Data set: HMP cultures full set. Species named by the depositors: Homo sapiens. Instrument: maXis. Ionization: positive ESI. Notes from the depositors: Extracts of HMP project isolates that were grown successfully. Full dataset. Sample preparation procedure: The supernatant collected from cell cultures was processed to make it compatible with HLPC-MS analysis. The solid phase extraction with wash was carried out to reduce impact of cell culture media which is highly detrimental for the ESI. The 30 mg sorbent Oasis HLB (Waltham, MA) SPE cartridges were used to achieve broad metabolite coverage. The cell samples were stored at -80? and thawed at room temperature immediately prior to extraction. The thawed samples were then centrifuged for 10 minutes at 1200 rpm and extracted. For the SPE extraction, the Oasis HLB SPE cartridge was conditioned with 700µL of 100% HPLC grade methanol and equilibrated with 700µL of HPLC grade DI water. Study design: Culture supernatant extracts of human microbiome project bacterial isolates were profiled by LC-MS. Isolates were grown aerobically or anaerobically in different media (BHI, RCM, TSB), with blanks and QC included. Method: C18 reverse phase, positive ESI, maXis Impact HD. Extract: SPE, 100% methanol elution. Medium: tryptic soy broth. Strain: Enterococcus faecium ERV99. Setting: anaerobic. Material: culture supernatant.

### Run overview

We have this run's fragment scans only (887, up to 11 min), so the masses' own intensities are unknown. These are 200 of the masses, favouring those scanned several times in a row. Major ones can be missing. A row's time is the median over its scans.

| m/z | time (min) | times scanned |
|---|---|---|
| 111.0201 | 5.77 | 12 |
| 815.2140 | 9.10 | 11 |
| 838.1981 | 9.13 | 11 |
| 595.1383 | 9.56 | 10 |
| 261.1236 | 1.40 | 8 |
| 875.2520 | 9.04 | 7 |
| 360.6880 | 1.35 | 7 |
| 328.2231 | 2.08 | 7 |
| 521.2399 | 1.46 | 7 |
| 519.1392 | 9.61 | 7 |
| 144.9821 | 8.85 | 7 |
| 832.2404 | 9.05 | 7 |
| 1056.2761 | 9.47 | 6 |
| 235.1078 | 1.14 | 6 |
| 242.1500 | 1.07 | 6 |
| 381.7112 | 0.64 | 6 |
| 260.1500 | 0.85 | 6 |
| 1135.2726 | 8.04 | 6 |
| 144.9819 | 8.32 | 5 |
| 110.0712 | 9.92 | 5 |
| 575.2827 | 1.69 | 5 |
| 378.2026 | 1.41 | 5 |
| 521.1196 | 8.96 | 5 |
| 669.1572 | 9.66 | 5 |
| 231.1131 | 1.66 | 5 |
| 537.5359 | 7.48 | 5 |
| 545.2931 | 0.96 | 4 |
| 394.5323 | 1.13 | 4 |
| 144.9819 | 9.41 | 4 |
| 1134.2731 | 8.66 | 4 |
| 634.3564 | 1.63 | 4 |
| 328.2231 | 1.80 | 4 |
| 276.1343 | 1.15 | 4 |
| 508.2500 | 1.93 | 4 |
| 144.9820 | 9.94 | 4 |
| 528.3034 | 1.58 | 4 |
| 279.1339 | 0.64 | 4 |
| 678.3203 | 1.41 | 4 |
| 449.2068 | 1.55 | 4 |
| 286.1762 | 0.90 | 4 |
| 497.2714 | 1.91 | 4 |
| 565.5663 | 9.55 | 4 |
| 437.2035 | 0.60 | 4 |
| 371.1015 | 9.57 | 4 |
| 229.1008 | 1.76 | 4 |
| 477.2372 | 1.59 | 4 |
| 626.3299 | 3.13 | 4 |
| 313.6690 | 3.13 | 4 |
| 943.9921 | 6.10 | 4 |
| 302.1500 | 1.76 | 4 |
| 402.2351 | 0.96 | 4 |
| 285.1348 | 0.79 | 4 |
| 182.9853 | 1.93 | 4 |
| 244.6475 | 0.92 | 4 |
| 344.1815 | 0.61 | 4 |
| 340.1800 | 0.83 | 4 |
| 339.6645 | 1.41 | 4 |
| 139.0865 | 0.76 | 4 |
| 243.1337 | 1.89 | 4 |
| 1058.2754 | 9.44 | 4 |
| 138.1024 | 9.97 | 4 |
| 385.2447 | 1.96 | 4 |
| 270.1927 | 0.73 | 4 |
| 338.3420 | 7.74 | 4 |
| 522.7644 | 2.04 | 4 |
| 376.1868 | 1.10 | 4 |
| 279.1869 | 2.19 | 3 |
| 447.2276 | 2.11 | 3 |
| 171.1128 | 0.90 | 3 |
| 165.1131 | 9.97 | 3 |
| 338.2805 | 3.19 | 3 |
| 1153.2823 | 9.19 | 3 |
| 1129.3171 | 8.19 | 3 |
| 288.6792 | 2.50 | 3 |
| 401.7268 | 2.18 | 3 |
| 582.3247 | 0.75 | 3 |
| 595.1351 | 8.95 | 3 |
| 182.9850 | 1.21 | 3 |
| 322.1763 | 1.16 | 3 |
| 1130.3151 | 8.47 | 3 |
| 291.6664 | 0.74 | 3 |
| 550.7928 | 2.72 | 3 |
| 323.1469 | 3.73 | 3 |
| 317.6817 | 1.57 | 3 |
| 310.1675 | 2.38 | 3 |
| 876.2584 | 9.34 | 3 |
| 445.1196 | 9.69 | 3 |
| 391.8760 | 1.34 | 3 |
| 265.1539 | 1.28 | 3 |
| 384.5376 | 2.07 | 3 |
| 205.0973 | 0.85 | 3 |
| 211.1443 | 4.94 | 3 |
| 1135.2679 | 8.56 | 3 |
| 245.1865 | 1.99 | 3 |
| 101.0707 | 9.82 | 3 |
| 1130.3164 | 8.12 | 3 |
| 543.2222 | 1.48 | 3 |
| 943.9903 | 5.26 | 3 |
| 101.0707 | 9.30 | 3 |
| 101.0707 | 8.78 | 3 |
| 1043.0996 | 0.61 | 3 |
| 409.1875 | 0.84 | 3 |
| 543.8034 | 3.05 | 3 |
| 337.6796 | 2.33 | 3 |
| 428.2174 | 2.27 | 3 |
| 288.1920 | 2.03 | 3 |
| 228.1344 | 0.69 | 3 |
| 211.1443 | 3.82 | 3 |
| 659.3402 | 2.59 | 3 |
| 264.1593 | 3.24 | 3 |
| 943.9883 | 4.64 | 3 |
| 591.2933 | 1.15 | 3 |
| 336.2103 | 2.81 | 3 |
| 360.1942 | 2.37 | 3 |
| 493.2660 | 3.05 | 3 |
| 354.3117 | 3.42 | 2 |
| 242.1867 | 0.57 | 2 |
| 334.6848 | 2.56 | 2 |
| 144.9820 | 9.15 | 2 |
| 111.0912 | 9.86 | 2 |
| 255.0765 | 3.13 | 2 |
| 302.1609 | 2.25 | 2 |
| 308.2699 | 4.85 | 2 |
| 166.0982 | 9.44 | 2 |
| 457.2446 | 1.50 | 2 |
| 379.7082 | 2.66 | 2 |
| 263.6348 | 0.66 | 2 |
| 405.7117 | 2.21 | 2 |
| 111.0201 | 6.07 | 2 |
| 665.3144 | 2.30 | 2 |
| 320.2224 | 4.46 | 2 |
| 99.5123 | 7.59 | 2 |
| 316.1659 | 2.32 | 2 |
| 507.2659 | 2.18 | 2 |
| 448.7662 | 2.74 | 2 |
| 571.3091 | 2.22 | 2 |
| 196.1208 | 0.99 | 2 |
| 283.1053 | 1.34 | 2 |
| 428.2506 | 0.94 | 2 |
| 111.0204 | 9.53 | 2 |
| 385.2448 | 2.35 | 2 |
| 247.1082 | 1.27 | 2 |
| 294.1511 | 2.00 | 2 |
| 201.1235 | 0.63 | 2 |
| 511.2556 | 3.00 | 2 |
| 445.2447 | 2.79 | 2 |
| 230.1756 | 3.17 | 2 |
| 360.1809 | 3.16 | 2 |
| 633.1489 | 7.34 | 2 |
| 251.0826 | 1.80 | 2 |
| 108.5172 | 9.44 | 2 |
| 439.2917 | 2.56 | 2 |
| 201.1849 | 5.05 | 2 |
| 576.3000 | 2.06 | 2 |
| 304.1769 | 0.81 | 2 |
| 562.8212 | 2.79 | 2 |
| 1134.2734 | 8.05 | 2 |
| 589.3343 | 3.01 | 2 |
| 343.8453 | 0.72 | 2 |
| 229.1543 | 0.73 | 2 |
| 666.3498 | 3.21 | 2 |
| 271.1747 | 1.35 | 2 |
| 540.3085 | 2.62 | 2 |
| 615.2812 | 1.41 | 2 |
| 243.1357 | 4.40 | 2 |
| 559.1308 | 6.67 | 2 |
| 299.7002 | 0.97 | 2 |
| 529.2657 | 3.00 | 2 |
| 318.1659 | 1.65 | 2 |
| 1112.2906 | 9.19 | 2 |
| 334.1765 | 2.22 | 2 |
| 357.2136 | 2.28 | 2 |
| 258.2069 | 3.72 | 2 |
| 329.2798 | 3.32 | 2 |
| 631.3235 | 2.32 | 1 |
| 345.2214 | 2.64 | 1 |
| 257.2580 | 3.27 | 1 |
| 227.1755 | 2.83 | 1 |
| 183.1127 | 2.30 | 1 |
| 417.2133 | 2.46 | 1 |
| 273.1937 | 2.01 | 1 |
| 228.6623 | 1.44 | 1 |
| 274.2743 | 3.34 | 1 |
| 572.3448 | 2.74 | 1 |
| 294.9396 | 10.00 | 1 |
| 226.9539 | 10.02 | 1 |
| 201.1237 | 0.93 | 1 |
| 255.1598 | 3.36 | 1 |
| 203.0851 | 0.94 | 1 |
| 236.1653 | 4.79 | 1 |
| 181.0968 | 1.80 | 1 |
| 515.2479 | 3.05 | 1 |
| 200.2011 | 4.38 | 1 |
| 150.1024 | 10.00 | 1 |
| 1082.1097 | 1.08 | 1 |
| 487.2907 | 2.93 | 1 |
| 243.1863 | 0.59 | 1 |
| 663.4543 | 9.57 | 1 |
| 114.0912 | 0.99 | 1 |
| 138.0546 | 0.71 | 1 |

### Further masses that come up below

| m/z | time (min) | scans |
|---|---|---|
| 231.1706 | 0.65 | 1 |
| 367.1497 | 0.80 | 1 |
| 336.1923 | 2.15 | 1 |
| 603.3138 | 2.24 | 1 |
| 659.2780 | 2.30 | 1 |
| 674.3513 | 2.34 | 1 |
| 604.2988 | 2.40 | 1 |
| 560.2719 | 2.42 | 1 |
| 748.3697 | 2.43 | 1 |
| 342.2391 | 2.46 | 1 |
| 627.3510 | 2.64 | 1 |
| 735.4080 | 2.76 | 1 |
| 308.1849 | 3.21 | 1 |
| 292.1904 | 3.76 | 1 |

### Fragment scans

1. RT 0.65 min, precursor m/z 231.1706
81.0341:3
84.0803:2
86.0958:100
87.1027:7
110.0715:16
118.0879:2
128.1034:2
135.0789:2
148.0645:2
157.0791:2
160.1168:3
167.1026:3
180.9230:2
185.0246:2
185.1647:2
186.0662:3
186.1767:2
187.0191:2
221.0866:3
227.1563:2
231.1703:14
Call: Likely ValylIsoleucine, CCC(C)C(NC(=O)C(N)C(C)C)C(=O)O or a close isomer (C11H22N2O3, [M+H]+). Class: Carboxylic acids and derivatives. This scan alone may not settle the call.
Assigned peaks:
- 86.0958 C5H12N+
- 231.1703 precursor

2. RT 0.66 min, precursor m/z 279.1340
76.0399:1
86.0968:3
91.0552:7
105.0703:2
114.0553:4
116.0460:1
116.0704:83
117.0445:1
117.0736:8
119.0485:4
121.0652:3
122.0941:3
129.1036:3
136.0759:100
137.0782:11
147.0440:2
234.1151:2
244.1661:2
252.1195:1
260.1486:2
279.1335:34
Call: tyrosyl-proline, C14H18N2O4, [M+H]+, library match (level 2). SMILES NC(Cc1ccc(O)cc1)C(=O)N1CCCC1C(=O)O.
Assigned peaks:
- 86.0968 C5H12N+
- 114.0553 C5H8NO2+ from *N1CCCC1C(=O)O
- 116.0704 C5H10NO2+ from *N1CCCC1C(=O)O
- 119.0485 C8H7O+
- 121.0652 C8H9O+
- 136.0759 C8H10NO+ tyrosine immonium
- 147.0440 C9H7O2+
- 279.1335 precursor

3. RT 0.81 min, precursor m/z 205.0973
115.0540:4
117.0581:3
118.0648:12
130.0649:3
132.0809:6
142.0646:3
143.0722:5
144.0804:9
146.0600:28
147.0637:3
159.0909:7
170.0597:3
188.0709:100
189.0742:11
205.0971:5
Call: Tryptophan, C11H12N2O2, [M+H]+, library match (level 2). SMILES NC(Cc1c[nH]c2ccccc12)C(=O)O Could also be O=C(O)CNCc1c[nH]c2ccccc12.
Assigned peaks:
- 115.0540 C9H7+ loss of C2H6N2O2
- 118.0648 C8H8N+ loss of C3H5NO2
- 130.0649 C9H8N+ loss of C2H5NO2
- 132.0809 C9H10N+ loss of C2H3NO2
- 142.0646 C10H8N+ loss of CH5NO2
- 144.0804 C10H10N+ loss of CH3NO2
- 146.0600 C9H8NO+ loss of C2H5NO
- 159.0909 C10H11N2+ loss of CH2O2
- 170.0597 C11H8NO+ loss of H2O + NH3
- 188.0709 C11H10NO2+ loss of NH3
- 205.0971 precursor

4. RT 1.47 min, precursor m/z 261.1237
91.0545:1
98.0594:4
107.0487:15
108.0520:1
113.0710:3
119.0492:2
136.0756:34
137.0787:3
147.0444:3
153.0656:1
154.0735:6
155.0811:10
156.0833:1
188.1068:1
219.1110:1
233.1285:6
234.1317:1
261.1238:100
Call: [M+H]+ of C14H16N2O3. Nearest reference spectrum cyclo(tyrosyl-prolyl), O=C1C(Cc2ccc(O)cc2)N=C(O)C2CCCN12; the fit is partial, so an isomer is as likely.
Assigned peaks:
- 91.0545 C7H7+
- 98.0594 C5H8NO+
- 107.0487 C7H7O+
- 113.0710 C5H9N2O+
- 119.0492 C8H7O+
- 136.0756 C8H10NO+
- 147.0444 C9H7O2+
- 153.0656 C7H9N2O2+
- 154.0735 C7H10N2O2+•
- 155.0811 C7H11N2O2+
- 188.1068 C12H14NO+ loss of C2H3NO2
- 233.1285 C13H17N2O2+ loss of CO
- 261.1238 precursor

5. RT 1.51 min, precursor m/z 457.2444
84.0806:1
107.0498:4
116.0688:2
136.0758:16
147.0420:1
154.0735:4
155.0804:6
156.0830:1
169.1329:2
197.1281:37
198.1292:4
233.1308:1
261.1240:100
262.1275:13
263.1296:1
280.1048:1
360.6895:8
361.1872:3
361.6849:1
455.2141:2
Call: Tentatively Mabetailiamide, CC(C)C1NC(=O)C2CCCN2C(=O)C(Cc2ccc(O)cc2)NC(=O)C2CCCN2C1=O or a related isomer (C24H32N4O5, [M+H]+).
Assigned peaks:
- 107.0498 C7H7O+
- 136.0758 C8H10NO+
- 155.0804 C7H11N2O2+
- 197.1281 C10H17N2O2+
- 261.1240 C14H17N2O3+

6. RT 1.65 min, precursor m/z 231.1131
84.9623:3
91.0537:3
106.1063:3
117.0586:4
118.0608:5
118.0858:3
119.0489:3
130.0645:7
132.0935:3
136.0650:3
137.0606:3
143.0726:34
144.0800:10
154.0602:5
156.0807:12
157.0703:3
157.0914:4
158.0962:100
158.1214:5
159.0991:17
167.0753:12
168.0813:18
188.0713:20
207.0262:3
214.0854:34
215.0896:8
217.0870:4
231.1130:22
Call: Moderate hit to Tetrahydroharman-3-carboxylic acid, CC1NC(C(=O)O)Cc2c1[nH]c1ccccc21; C13H14N2O2 as [M+H]+. The formula is firmer than the structure.
Assigned peaks:
- 130.0645 C9H8N+
- 143.0726 C10H9N+•
- 144.0800 C10H10N+ loss of C3H5NO2
- 156.0807 C11H10N+ loss of C2H5NO2
- 158.0962 C11H12N+ loss of C2H3NO2
- 168.0813 C12H10N+ loss of CH5NO2
- 188.0713 C11H10NO2+ loss of C2H5N
- 214.0854 C13H12NO2+ loss of NH3
- 231.1130 precursor

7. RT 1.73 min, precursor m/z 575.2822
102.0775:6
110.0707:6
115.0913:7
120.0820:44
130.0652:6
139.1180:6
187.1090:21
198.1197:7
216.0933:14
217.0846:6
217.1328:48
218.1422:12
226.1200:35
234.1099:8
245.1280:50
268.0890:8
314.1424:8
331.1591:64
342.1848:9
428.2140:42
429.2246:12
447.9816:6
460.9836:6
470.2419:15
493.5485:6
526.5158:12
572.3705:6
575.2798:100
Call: Likely NC(=O)CCC(NC(=O)C1CCCN1C(=O)C1CCCN1C(=O)C(N)Cc1ccccc1)C(=O)NC(CO)C(=O)O or a close isomer (C27H38N6O8, [M+H]+). Class: Polypeptides.
Assigned peaks:
- 110.0707 C5H8N3+
- 130.0652 C9H8N+
- 187.1090 C11H13N3+•
- 217.0846 C13H13O3+
- 217.1328 C13H17N2O+
- 218.1422 C13H18N2O+•
- 245.1280 C14H17N2O2+
- 268.0890 C6H14N5O7+
- 331.1591 C13H23N4O6+
- 470.2419 C24H32N5O5+
- 575.2798 precursor

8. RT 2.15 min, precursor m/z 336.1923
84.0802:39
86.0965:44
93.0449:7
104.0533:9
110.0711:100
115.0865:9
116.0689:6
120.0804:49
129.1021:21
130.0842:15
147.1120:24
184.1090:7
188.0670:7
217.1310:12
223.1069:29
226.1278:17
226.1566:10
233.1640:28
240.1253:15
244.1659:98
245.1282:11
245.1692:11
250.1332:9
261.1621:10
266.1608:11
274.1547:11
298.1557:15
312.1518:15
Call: Tentatively Leu-Phe-Gly, CC(C)CC(N)C(=O)NC(Cc1ccccc1)C(=O)NCC(=O)O or a related isomer (C17H25N3O4, [M+H]+). Class: Polypeptides. This scan alone may not settle the call.
Candidates for C17H25N3O4 [M+H]+, with the chance of each:
- 34% Leu-Phe-Gly, CC(C)CC(N)C(=O)NC(Cc1ccccc1)C(=O)NCC(=O)O
- 6% Ile-Phe-Gly, CCC(C)C(N)C(=O)NC(Cc1ccccc1)C(=O)NCC(=O)O
- 60% not listed
Assigned peaks:
- 84.0802 C5H10N+
- 86.0965 C5H12N+
- 93.0449 C5H5N2+
- 110.0711 C5H8N3+
- 115.0865 C5H11N2O+
- 120.0804 C8H10N+
- 129.1021 C6H13N2O+
- 147.1120 C6H15N2O2+
- 188.0670 C6H10N3O4+
- 223.1069 C11H15N2O3+
- 226.1566 C16H20N+
- 233.1640 C14H21N2O+
- 240.1253 C15H16N2O+•
- 244.1659 C11H22N3O3+ loss of C6H4O
- 245.1282 C14H17N2O2+ loss of C3H9NO2
- 250.1332 C16H16N3+
- 266.1608 C14H22N2O3+•
- 274.1547 C15H20N3O2+ loss of C2H6O2

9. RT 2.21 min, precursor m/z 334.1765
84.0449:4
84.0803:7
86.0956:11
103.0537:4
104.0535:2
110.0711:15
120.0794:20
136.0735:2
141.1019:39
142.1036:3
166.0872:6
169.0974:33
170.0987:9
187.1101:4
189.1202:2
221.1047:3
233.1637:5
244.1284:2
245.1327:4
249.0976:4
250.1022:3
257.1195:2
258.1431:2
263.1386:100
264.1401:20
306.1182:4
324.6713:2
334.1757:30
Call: Likely Ala-Pro-Phe, CC(N)C(=O)N1CCCC1C(=O)NC(Cc1ccccc1)C(=O)O or a close isomer (C17H23N3O4, [M+H]+).
Assigned peaks:
- 84.0803 C5H10N+
- 86.0956 C5H12N+
- 110.0711 C5H8N3+
- 120.0794 C8H10N+
- 141.1019 C7H13N2O+
- 169.0974 C8H13N2O2+
- 233.1637 C14H21N2O+
- 263.1386 C14H19N2O3+ loss of C3H5NO
- 334.1757 precursor

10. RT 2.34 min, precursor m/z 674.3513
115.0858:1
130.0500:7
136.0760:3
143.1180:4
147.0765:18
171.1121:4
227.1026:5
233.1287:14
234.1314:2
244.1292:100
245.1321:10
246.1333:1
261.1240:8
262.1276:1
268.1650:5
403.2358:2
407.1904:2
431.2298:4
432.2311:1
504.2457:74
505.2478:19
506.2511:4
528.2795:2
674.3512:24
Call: Tentatively CC(N)C(=O)NC(C(=O)N1CCCC1C(=O)NC(Cc1ccc(O)cc1)C(=O)N1CCCC1C(=O)NC(CCC(N)=O)C(=O)O)C(C)C or a related isomer (C32H47N7O9, [M+H]+).
Assigned peaks:
- 130.0500 C5H8NO3+
- 147.0765 C5H11N2O3+
- 233.1287 C13H17N2O2+
- 261.1240 C14H17N2O3+
- 268.1650 C13H22N3O3+
- 674.3512 precursor

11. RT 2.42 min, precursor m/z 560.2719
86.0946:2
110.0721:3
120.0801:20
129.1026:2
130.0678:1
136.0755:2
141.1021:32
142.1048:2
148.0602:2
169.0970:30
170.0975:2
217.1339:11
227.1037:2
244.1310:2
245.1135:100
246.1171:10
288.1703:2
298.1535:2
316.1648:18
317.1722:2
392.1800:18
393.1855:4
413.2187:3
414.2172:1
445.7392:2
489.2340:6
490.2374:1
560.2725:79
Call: Likely CC(N)C(=O)N1CCCC1C(=O)NC(Cc1ccccc1)C(=O)N1CCCC1C(=O)NC(CCC(=O)O)C(=O)O or a close isomer (C27H37N5O8, [M+H]+). Class: Polypeptides.
Assigned peaks:
- 120.0801 C8H10N+
- 141.1021 C7H13N2O+
- 169.0970 C8H13N2O2+
- 217.1339 C13H17N2O+
- 245.1135 C10H17N2O5+
- 316.1648 C17H22N3O3+
- 392.1800 C19H26N3O6+
- 489.2340 C24H33N4O7+ loss of C3H5NO
- 560.2725 precursor

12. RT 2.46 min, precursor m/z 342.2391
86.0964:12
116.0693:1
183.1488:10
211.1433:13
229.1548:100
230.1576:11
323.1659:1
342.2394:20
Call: [M+H]+ of C17H31N3O4: diprotin A, CCC(C)C(N)C(=O)N1CCCC1C(=O)NC(C(=O)O)C(C)CC, or an isomer much like it. Class: Carboxylic acids and derivatives.
Candidates for C17H31N3O4 [M+H]+, with the chance of each:
- 20% diprotin A, CCC(C)C(N)C(=O)N1CCCC1C(=O)NC(C(=O)O)C(C)CC
- 7% Leu-Pro-Ile, CCC(C)C(NC(=O)C1CCCN1C(=O)C(N)CC(C)C)C(=O)O
- 6% Ile-Pro-Leu, CCC(C)C(N)C(=O)N1CCCC1C(=O)NC(CC(C)C)C(=O)O
- 5% Leu-Pro-Leu, CC(C)CC(N)C(=O)N1CCCC1C(=O)NC(CC(C)C)C(=O)O
- 62% not listed
Assigned peaks:
- 86.0964 C5H12N+
- 183.1488 C10H19N2O+
- 211.1433 C11H19N2O2+
- 229.1548 C11H21N2O3+
- 342.2394 precursor

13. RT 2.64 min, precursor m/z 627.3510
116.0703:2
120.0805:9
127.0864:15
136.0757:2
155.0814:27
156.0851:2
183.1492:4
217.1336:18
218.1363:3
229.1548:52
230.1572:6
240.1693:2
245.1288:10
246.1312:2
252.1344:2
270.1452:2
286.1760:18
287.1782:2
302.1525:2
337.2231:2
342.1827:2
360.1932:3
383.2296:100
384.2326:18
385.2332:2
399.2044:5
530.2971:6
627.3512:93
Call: Likely Isoleucine, L-prolyl-phenylalanyl-prolylglycyl-prolyl-, CCC(C)C(NC(=O)C1CCCN1C(=O)CNC(=O)C1CCCN1C(=O)C(Cc1ccccc1)NC(=O)C1CCCN1)C(=O)O or a close isomer (C32H46N6O7, [M+H]+). Class: Polypeptides.
Assigned peaks:
- 120.0805 C8H10N+
- 127.0864 C6H11N2O+
- 155.0814 C7H11N2O2+
- 217.1336 C13H17N2O+
- 229.1548 C11H21N2O3+
- 245.1288 C14H17N2O2+
- 286.1760 C13H24N3O4+
- 399.2044 C21H27N4O4+
- 530.2971 C27H40N5O6+ loss of C5H7NO
- 627.3512 precursor

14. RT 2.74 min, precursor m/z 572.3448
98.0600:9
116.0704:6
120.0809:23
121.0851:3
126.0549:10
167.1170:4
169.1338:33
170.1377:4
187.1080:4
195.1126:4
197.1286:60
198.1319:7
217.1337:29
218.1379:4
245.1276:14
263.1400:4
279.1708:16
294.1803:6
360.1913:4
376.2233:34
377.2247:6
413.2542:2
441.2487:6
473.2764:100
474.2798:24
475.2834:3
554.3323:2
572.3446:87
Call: Tentatively CC(C)CC(NC(=O)C(Cc1ccccc1)NC(=O)C1CCCN1C(=O)C1CCCN1C(=O)C(N)C(C)C)C(=O)O or a related isomer (C30H45N5O6, [M+H]+). Class: Polypeptides.
Assigned peaks:
- 98.0600 C5H8NO+
- 116.0704 C5H10NO2+
- 120.0809 C8H10N+
- 126.0549 C6H8NO2+
- 169.1338 C9H17N2O+
- 195.1126 C10H15N2O2+
- 197.1286 C10H17N2O2+
- 217.1337 C13H17N2O+
- 245.1276 C14H17N2O2+
- 263.1400 C14H19N2O3+
- 279.1708 C15H23N2O3+
- 294.1803 C15H24N3O3+
- 360.1913 C19H26N3O4+
- 441.2487 C24H33N4O4+
- 473.2764 C25H37N4O5+ loss of C5H9NO
- 572.3446 precursor

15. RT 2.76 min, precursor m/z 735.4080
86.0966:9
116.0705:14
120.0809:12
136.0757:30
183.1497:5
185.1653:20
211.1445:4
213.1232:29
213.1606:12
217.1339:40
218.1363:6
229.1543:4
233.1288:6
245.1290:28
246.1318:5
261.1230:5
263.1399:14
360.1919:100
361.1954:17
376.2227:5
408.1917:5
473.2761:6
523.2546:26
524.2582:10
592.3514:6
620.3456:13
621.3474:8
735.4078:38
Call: Tentatively CC(C)CC(N)C(=O)NC(C(=O)NC(Cc1ccc(O)cc1)C(=O)N1CCCC1C(=O)NC(Cc1ccccc1)C(=O)N1CCCC1C(=O)O)C(C)C or a related isomer (C39H54N6O8, [M+H]+).
Candidates for C39H54N6O8 [M+H]+, with the chance of each:
- 38% CC(C)CC(N)C(=O)NC(C(=O)NC(Cc1ccc(O)cc1)C(=O)N1CCCC1C(=O)NC(Cc1ccccc1)C(=O)N1CCCC1C(=O)O)C(C)C
- 3% CCC(C)C(NC(=O)C(N)C(C)C)C(=O)NC(Cc1ccc(O)cc1)C(=O)N1CCCC1C(=O)NC(Cc1ccccc1)C(=O)N1CCCC1C(=O)O (in silico)
- 59% not listed
Assigned peaks:
- 86.0966 C5H12N+
- 116.0705 C5H10NO2+
- 120.0809 C8H10N+
- 136.0757 C8H10NO+
- 183.1497 C10H19N2O+
- 185.1653 C10H21N2O+
- 213.1232 C10H17N2O3+
- 213.1606 C11H21N2O2+
- 217.1339 C13H17N2O+
- 229.1543 C11H21N2O3+
- 233.1288 C13H17N2O2+
- 245.1290 C14H17N2O2+
- 261.1230 C14H17N2O3+
- 263.1399 C14H19N2O3+
- 360.1919 C19H26N3O4+
- 376.2227 C20H30N3O4+
- 523.2546 C28H35N4O6+
- 621.3474 C36H49N2O7+
- 735.4078 precursor

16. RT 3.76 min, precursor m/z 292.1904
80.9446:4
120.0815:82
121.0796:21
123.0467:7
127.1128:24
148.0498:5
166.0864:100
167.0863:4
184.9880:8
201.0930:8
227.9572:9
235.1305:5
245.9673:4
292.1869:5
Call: Likely Phe-C8:0, CCCCCCCC(=O)NC(Cc1ccccc1)C(=O)O or a close isomer (C17H25NO3, [M+H]+). Class: Carboxylic acids and derivatives. This scan alone may not settle the call.
Candidates for C17H25NO3 [M+H]+, with the chance of each:
- 38% Phe-C8:0, CCCCCCCC(=O)NC(Cc1ccccc1)C(=O)O
- 62% not listed
Assigned peaks:
- 120.0815 C8H10N+
- 166.0864 C9H12NO2+
- 235.1305 C14H19O3+ loss of C3H7N
- 292.1869 precursor

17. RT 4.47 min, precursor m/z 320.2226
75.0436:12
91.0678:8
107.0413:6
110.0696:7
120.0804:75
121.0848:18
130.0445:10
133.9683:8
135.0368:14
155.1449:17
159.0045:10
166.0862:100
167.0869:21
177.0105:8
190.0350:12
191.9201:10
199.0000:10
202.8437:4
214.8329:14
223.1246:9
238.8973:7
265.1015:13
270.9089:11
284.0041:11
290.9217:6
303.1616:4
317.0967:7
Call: Likely Phe-C10:0, CCCCCCCCCC(=O)NC(Cc1ccccc1)C(=O)O or a close isomer (C19H29NO3, [M+H]+).
Candidates for C19H29NO3 [M+H]+, with the chance of each:
- 43% Phe-C10:0, CCCCCCCCCC(=O)NC(Cc1ccccc1)C(=O)O
- 4% 2-(3,7-dimethyloctanoylamino)-3-phenylpropanoic acid, CC(C)CCCC(C)CC(=O)NC(Cc1ccccc1)C(=O)O
- 53% not listed
Assigned peaks:
- 75.0436 C3H7O2+
- 120.0804 C8H10N+
- 166.0862 C9H12NO2+

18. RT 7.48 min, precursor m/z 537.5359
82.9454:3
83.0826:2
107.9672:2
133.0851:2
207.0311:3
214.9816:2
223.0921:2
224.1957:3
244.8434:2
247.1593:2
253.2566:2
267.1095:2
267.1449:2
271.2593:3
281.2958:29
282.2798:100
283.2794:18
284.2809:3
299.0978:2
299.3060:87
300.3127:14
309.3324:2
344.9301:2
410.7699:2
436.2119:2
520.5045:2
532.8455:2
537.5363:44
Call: Tentatively N-[2-(hexadecanoylamino)ethyl]hexadecanamide, CCCCCCCCCCCCCCCC(=O)NCCNC(=O)CCCCCCCCCCCCCCC or a related isomer (C34H68N2O2, [M+H]+). Class: Fatty Acyls.
Assigned peaks:
- 281.2958 C18H37N2+
- 282.2798 C18H36NO+
- 299.3060 C18H39N2O+
- 537.5363 precursor

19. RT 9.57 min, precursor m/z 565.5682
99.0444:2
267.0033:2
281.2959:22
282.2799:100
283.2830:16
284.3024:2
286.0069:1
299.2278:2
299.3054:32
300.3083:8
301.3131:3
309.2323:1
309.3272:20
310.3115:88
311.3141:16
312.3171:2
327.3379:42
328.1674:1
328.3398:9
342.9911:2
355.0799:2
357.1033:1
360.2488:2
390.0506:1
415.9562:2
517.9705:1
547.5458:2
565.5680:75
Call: Likely N-[2-(hexadecanoylamino)ethyl]octadecanamide, CCCCCCCCCCCCCCCCCC(=O)NCCNC(=O)CCCCCCCCCCCCCCC or a close isomer (C36H72N2O2, [M+H]+). Class: Fatty Acyls.
Assigned peaks:
- 281.2959 C18H37N2+
- 282.2799 C18H36NO+
- 299.3054 C18H39N2O+
- 309.3272 C20H41N2+
- 310.3115 C20H40NO+
- 327.3379 C20H43N2O+
- 565.5680 precursor

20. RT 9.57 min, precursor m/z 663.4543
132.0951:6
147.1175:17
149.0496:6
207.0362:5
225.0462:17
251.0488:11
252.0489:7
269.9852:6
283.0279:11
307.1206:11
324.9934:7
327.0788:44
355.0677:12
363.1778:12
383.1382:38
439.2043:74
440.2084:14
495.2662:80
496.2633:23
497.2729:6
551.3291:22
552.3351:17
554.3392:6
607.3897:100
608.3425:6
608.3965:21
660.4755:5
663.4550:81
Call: Formula C42H63O4P, ion [M+H]+. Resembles Tris(2,4-di-tert-butylphenyl)phosphate (c1(C(C)(C)C)ccc(OP(=O)(Oc2ccc(C(C)(C)C)cc2C(C)(C)C)Oc2ccc(C(C)(C)C)cc2C(C)(C)C)c(C(C)(C)C)c1) but not peak for peak; possibly an isomer.
Assigned peaks:
- 383.1382 C22H24O4P+
- 439.2043 C26H32O4P+
- 495.2662 C30H40O4P+
- 551.3291 C34H48O4P+
- 552.3351 C34H49O4P+•
- 607.3897 C38H56O4P+ loss of C4H8
- 608.3965 C38H57O4P+•
- 663.4550 precursor

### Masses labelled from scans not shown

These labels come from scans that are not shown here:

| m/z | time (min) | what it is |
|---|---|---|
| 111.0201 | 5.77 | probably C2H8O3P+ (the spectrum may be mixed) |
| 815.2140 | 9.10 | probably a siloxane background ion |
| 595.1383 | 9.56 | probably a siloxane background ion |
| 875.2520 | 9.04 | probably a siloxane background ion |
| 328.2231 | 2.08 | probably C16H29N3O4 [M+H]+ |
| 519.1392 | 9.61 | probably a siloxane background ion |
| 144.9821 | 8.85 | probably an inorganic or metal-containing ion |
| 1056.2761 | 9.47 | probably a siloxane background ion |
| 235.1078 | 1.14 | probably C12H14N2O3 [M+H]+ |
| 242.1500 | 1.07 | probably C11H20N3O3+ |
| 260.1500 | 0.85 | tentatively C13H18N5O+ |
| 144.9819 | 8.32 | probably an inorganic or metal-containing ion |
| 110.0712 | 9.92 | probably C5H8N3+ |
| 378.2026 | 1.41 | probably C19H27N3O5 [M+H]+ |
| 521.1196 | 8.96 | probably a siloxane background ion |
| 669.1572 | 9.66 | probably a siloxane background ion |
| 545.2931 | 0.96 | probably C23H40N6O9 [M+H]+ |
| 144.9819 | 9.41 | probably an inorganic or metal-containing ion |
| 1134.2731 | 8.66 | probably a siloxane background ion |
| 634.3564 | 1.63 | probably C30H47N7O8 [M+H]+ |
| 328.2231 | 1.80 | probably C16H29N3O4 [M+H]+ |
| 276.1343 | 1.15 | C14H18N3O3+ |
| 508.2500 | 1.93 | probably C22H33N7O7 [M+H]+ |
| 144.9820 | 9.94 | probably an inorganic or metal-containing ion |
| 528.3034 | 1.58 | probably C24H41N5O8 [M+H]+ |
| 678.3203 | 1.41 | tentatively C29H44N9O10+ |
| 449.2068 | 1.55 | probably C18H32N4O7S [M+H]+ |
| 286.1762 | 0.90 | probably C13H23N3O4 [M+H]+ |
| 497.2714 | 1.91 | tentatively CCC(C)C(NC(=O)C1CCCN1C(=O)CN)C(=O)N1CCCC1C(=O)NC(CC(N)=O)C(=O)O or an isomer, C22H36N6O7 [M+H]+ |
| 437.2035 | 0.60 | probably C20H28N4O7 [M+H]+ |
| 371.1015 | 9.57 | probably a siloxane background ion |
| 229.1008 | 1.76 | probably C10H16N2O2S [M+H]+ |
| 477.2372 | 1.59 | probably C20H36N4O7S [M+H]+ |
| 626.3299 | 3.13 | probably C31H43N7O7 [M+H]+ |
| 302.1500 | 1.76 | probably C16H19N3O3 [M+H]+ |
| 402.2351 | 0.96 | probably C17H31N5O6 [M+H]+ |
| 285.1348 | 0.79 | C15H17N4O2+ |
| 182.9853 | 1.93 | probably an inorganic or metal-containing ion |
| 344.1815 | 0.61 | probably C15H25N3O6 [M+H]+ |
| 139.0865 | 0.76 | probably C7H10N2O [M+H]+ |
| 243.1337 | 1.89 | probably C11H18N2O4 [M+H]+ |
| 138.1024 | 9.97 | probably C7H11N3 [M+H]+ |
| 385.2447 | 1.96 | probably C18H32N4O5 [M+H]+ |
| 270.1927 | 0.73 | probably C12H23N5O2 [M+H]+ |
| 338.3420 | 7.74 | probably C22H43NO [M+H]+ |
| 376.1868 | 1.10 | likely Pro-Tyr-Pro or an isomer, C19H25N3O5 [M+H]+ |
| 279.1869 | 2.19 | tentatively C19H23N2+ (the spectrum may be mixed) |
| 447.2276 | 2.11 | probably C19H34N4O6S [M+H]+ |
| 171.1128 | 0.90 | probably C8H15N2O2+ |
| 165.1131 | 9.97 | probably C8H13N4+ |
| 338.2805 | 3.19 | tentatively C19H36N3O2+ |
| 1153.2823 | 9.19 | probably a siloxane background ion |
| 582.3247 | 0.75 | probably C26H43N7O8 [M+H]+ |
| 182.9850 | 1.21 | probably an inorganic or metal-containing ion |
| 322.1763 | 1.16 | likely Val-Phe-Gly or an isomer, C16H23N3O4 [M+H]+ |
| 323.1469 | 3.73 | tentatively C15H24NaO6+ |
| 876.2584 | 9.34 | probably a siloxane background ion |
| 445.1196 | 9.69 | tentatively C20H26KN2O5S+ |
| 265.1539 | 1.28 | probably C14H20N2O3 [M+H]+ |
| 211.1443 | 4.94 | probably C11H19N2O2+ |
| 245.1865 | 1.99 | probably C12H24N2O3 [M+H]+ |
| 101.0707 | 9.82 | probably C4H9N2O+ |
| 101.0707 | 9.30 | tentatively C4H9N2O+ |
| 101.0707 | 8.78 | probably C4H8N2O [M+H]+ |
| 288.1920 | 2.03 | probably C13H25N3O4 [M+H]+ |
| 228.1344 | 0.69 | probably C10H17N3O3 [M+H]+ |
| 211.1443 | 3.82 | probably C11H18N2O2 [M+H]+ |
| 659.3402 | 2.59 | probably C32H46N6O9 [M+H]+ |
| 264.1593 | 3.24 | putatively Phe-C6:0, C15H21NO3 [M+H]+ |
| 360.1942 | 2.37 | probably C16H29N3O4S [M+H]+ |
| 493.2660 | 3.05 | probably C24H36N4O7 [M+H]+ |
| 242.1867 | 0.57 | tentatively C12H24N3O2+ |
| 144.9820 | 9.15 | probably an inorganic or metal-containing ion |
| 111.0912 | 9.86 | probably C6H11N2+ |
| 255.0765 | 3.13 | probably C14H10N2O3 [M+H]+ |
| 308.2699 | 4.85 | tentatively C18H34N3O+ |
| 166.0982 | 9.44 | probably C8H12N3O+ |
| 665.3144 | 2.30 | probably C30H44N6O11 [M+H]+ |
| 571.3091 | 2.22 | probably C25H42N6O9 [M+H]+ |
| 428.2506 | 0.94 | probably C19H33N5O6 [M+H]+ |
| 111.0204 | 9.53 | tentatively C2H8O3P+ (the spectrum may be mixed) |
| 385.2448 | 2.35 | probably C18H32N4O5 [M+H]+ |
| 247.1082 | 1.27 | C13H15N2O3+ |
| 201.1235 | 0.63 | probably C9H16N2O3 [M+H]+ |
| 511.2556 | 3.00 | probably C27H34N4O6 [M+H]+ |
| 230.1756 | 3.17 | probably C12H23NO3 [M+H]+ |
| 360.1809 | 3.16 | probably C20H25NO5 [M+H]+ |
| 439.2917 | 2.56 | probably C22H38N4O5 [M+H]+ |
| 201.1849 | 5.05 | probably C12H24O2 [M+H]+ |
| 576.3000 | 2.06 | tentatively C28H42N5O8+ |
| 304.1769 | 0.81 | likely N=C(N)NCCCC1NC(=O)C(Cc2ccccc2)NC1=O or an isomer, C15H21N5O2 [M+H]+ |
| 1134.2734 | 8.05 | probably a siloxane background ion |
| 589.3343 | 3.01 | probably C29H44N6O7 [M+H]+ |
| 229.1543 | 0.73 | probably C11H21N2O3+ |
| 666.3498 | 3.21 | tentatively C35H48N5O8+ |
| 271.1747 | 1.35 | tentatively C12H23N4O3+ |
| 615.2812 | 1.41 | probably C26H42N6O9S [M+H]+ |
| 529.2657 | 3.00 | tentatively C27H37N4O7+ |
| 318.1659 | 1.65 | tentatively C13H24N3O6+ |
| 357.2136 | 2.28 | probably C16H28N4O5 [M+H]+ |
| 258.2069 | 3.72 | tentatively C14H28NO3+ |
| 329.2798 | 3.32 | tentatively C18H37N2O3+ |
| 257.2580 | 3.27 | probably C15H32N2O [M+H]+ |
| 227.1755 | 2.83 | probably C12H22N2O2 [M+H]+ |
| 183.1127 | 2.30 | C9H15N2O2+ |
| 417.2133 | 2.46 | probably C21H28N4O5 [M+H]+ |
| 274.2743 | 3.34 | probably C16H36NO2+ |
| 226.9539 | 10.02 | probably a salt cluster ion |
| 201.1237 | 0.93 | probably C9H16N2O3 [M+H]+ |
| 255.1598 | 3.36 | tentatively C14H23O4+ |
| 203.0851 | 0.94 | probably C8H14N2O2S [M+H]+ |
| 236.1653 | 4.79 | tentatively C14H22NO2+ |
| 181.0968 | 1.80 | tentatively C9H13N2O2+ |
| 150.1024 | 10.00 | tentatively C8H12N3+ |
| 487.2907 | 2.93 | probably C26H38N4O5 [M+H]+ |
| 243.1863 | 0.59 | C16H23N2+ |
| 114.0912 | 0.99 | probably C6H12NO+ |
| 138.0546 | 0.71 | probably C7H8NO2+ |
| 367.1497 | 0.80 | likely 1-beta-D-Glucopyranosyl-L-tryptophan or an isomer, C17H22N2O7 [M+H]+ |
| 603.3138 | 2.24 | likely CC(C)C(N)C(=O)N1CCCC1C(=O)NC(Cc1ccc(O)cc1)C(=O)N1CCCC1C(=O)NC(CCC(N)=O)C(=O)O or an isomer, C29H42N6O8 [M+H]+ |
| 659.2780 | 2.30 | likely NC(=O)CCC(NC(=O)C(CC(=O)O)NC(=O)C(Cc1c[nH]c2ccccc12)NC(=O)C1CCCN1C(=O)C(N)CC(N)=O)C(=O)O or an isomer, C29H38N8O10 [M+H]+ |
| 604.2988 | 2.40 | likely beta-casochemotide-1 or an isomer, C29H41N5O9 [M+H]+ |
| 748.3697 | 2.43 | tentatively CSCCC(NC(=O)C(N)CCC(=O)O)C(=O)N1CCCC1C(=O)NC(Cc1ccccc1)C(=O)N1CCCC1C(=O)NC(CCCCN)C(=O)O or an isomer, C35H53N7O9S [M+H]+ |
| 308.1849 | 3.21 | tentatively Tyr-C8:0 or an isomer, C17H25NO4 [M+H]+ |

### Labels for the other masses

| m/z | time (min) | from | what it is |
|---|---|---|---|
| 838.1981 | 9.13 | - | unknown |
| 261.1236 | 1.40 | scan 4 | tentatively cyclo(tyrosyl-prolyl) or an isomer, C14H16N2O3 [M+H]+ |
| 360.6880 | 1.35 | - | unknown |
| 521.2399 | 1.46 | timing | probably [2M+H]+ of the molecule that gives 261.1236 (tentatively cyclo(tyrosyl-prolyl) or an isomer) |
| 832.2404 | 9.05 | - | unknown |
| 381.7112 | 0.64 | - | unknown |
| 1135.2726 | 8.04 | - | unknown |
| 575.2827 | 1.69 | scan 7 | likely NC(=O)CCC(NC(=O)C1CCCN1C(=O)C1CCCN1C(=O)C(N)Cc1ccccc1)C(=O)NC(CO)C(=O)O or an isomer, C27H38N6O8 [M+H]+ |
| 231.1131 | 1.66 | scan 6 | tentatively Tetrahydroharman-3-carboxylic acid or an isomer, C13H14N2O2 [M+H]+ |
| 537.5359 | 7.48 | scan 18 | tentatively N-[2-(hexadecanoylamino)ethyl]hexadecanamide or an isomer, C34H68N2O2 [M+H]+, usually a lab contaminant |
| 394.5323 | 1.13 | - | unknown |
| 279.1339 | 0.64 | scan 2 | putatively tyrosyl-proline, C14H18N2O4 [M+H]+ |
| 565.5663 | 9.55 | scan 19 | likely N-[2-(hexadecanoylamino)ethyl]octadecanamide or an isomer, C36H72N2O2 [M+H]+, usually a lab contaminant |
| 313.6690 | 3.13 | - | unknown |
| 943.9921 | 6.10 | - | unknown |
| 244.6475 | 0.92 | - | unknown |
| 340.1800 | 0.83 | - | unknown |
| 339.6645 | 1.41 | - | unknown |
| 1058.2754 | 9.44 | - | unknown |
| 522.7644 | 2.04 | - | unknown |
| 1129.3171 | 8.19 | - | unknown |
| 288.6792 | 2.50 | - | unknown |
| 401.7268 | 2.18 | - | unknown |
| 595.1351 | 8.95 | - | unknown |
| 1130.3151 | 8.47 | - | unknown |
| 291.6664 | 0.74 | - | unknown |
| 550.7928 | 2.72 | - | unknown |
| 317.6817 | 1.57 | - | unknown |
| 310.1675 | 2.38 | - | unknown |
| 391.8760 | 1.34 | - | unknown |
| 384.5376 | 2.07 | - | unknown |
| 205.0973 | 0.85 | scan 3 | putatively Tryptophan or an isomer, C11H12N2O2 [M+H]+ |
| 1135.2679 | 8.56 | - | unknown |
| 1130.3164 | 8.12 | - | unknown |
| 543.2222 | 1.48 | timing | probably [2M+Na]+ of the molecule that gives 261.1236 (tentatively cyclo(tyrosyl-prolyl) or an isomer) |
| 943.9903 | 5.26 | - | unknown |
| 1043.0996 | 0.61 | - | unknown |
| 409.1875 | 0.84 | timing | probably [2M+H]+ of the molecule that gives 205.0973 (putatively Tryptophan or an isomer) |
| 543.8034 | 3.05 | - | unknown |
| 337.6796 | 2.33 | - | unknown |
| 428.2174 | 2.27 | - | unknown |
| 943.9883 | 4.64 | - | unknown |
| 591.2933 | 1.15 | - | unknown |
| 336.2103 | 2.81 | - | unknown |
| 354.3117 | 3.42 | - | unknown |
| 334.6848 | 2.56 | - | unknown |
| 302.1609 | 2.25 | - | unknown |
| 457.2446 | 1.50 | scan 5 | tentatively Mabetailiamide or an isomer, C24H32N4O5 [M+H]+ |
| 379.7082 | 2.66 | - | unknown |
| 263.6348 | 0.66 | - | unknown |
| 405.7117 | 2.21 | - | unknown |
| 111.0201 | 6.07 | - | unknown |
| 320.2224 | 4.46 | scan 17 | likely Phe-C10:0 or an isomer, C19H29NO3 [M+H]+ |
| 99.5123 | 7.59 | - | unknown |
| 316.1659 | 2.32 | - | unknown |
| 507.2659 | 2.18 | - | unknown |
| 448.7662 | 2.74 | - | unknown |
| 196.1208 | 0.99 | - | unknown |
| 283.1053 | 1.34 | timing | probably [M+Na]+ of the molecule that gives 261.1236 (tentatively cyclo(tyrosyl-prolyl) or an isomer) |
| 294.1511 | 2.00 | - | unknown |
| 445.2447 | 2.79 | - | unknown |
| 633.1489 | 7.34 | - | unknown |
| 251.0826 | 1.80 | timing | probably [M+Na]+ of the molecule that gives 229.1008 (C10H16N2O2S) |
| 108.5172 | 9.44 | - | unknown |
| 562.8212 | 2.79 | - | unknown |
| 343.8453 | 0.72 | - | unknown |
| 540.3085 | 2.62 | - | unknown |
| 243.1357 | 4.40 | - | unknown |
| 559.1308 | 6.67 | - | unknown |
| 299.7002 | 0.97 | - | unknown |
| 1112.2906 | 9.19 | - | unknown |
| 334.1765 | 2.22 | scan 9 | likely Ala-Pro-Phe or an isomer, C17H23N3O4 [M+H]+ |
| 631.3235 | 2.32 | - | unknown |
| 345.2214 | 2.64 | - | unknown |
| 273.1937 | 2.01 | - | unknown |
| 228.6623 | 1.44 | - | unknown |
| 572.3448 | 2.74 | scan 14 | tentatively CC(C)CC(NC(=O)C(Cc1ccccc1)NC(=O)C1CCCN1C(=O)C1CCCN1C(=O)C(N)C(C)C)C(=O)O or an isomer, C30H45N5O6 [M+H]+ |
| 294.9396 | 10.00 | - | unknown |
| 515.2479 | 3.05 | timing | probably [M+Na]+ of the molecule that gives 493.2660 (C24H36N4O7) |
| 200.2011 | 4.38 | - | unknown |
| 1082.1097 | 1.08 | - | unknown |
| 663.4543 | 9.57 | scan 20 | tentatively Tris(2,4-di-tert-butylphenyl)phosphate or an isomer, C42H63O4P [M+H]+, usually a lab contaminant |
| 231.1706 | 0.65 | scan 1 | likely ValylIsoleucine or an isomer, C11H22N2O3 [M+H]+ |
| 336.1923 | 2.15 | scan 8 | tentatively Leu-Phe-Gly or an isomer, C17H25N3O4 [M+H]+ |
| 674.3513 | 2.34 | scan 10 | tentatively CC(N)C(=O)NC(C(=O)N1CCCC1C(=O)NC(Cc1ccc(O)cc1)C(=O)N1CCCC1C(=O)NC(CCC(N)=O)C(=O)O)C(C)C or an isomer, C32H47N7O9 [M+H]+ |
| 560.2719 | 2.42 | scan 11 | likely CC(N)C(=O)N1CCCC1C(=O)NC(Cc1ccccc1)C(=O)N1CCCC1C(=O)NC(CCC(=O)O)C(=O)O or an isomer, C27H37N5O8 [M+H]+ |
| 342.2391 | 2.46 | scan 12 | diprotin A or an isomer, C17H31N3O4 [M+H]+ |
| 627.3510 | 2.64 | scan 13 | likely Isoleucine, L-prolyl-phenylalanyl-prolylglycyl-prolyl- or an isomer, C32H46N6O7 [M+H]+ |
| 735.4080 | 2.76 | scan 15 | tentatively CC(C)CC(N)C(=O)NC(C(=O)NC(Cc1ccc(O)cc1)C(=O)N1CCCC1C(=O)NC(Cc1ccccc1)C(=O)N1CCCC1C(=O)O)C(C)C or an isomer, C39H54N6O8 [M+H]+ |
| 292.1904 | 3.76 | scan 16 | likely Phe-C8:0 or an isomer, C17H25NO3 [M+H]+ |

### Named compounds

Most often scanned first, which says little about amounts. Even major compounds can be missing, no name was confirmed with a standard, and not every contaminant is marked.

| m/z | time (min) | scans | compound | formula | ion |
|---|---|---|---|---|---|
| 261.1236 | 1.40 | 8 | tentatively cyclo(tyrosyl-prolyl) or an isomer | C14H16N2O3 | [M+H]+ |
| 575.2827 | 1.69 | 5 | likely NC(=O)CCC(NC(=O)C1CCCN1C(=O)C1CCCN1C(=O)C(N)Cc1ccccc1)C(=O)NC(CO)C(=O)O or an isomer | C27H38N6O8 | [M+H]+ |
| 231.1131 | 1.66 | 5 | tentatively Tetrahydroharman-3-carboxylic acid or an isomer | C13H14N2O2 | [M+H]+ |
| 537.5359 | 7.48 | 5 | tentatively N-[2-(hexadecanoylamino)ethyl]hexadecanamide or an isomer, usually a lab contaminant | C34H68N2O2 | [M+H]+ |
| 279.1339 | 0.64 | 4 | putatively tyrosyl-proline | C14H18N2O4 | [M+H]+ |
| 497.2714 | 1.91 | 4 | tentatively CCC(C)C(NC(=O)C1CCCN1C(=O)CN)C(=O)N1CCCC1C(=O)NC(CC(N)=O)C(=O)O or an isomer | C22H36N6O7 | [M+H]+ |
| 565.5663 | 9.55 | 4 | likely N-[2-(hexadecanoylamino)ethyl]octadecanamide or an isomer, usually a lab contaminant | C36H72N2O2 | [M+H]+ |
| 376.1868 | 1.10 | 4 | likely Pro-Tyr-Pro or an isomer | C19H25N3O5 | [M+H]+ |
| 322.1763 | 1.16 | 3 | likely Val-Phe-Gly or an isomer | C16H23N3O4 | [M+H]+ |
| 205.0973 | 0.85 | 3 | putatively Tryptophan or an isomer | C11H12N2O2 | [M+H]+ |
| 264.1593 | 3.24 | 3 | putatively Phe-C6:0 | C15H21NO3 | [M+H]+ |
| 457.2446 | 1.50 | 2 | tentatively Mabetailiamide or an isomer | C24H32N4O5 | [M+H]+ |
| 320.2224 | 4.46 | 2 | likely Phe-C10:0 or an isomer | C19H29NO3 | [M+H]+ |
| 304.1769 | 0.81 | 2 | likely N=C(N)NCCCC1NC(=O)C(Cc2ccccc2)NC1=O or an isomer | C15H21N5O2 | [M+H]+ |
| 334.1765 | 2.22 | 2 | likely Ala-Pro-Phe or an isomer | C17H23N3O4 | [M+H]+ |
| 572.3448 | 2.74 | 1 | tentatively CC(C)CC(NC(=O)C(Cc1ccccc1)NC(=O)C1CCCN1C(=O)C1CCCN1C(=O)C(N)C(C)C)C(=O)O or an isomer | C30H45N5O6 | [M+H]+ |
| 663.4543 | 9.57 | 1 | tentatively Tris(2,4-di-tert-butylphenyl)phosphate or an isomer, usually a lab contaminant | C42H63O4P | [M+H]+ |
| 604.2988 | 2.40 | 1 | likely beta-casochemotide-1 or an isomer | C29H41N5O9 | [M+H]+ |
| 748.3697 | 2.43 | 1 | tentatively CSCCC(NC(=O)C(N)CCC(=O)O)C(=O)N1CCCC1C(=O)NC(Cc1ccccc1)C(=O)N1CCCC1C(=O)NC(CCCCN)C(=O)O or an isomer | C35H53N7O9S | [M+H]+ |
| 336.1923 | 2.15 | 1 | tentatively Leu-Phe-Gly or an isomer | C17H25N3O4 | [M+H]+ |
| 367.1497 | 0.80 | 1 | likely 1-beta-D-Glucopyranosyl-L-tryptophan or an isomer | C17H22N2O7 | [M+H]+ |
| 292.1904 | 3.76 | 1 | likely Phe-C8:0 or an isomer | C17H25NO3 | [M+H]+ |
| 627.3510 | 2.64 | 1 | likely Isoleucine, L-prolyl-phenylalanyl-prolylglycyl-prolyl- or an isomer | C32H46N6O7 | [M+H]+ |
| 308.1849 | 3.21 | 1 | tentatively Tyr-C8:0 or an isomer | C17H25NO4 | [M+H]+ |
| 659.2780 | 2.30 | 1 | likely NC(=O)CCC(NC(=O)C(CC(=O)O)NC(=O)C(Cc1c[nH]c2ccccc12)NC(=O)C1CCCN1C(=O)C(N)CC(N)=O)C(=O)O or an isomer | C29H38N8O10 | [M+H]+ |
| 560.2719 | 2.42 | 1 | likely CC(N)C(=O)N1CCCC1C(=O)NC(Cc1ccccc1)C(=O)N1CCCC1C(=O)NC(CCC(=O)O)C(=O)O or an isomer | C27H37N5O8 | [M+H]+ |
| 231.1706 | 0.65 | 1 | likely ValylIsoleucine or an isomer | C11H22N2O3 | [M+H]+ |
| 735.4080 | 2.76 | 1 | tentatively CC(C)CC(N)C(=O)NC(C(=O)NC(Cc1ccc(O)cc1)C(=O)N1CCCC1C(=O)NC(Cc1ccccc1)C(=O)N1CCCC1C(=O)O)C(C)C or an isomer | C39H54N6O8 | [M+H]+ |
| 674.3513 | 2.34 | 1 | tentatively CC(N)C(=O)NC(C(=O)N1CCCC1C(=O)NC(Cc1ccc(O)cc1)C(=O)N1CCCC1C(=O)NC(CCC(N)=O)C(=O)O)C(C)C or an isomer | C32H47N7O9 | [M+H]+ |
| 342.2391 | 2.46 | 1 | diprotin A or an isomer | C17H31N3O4 | [M+H]+ |
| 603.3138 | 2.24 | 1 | likely CC(C)C(N)C(=O)N1CCCC1C(=O)NC(Cc1ccc(O)cc1)C(=O)N1CCCC1C(=O)NC(CCC(N)=O)C(=O)O or an isomer | C29H42N6O8 | [M+H]+ |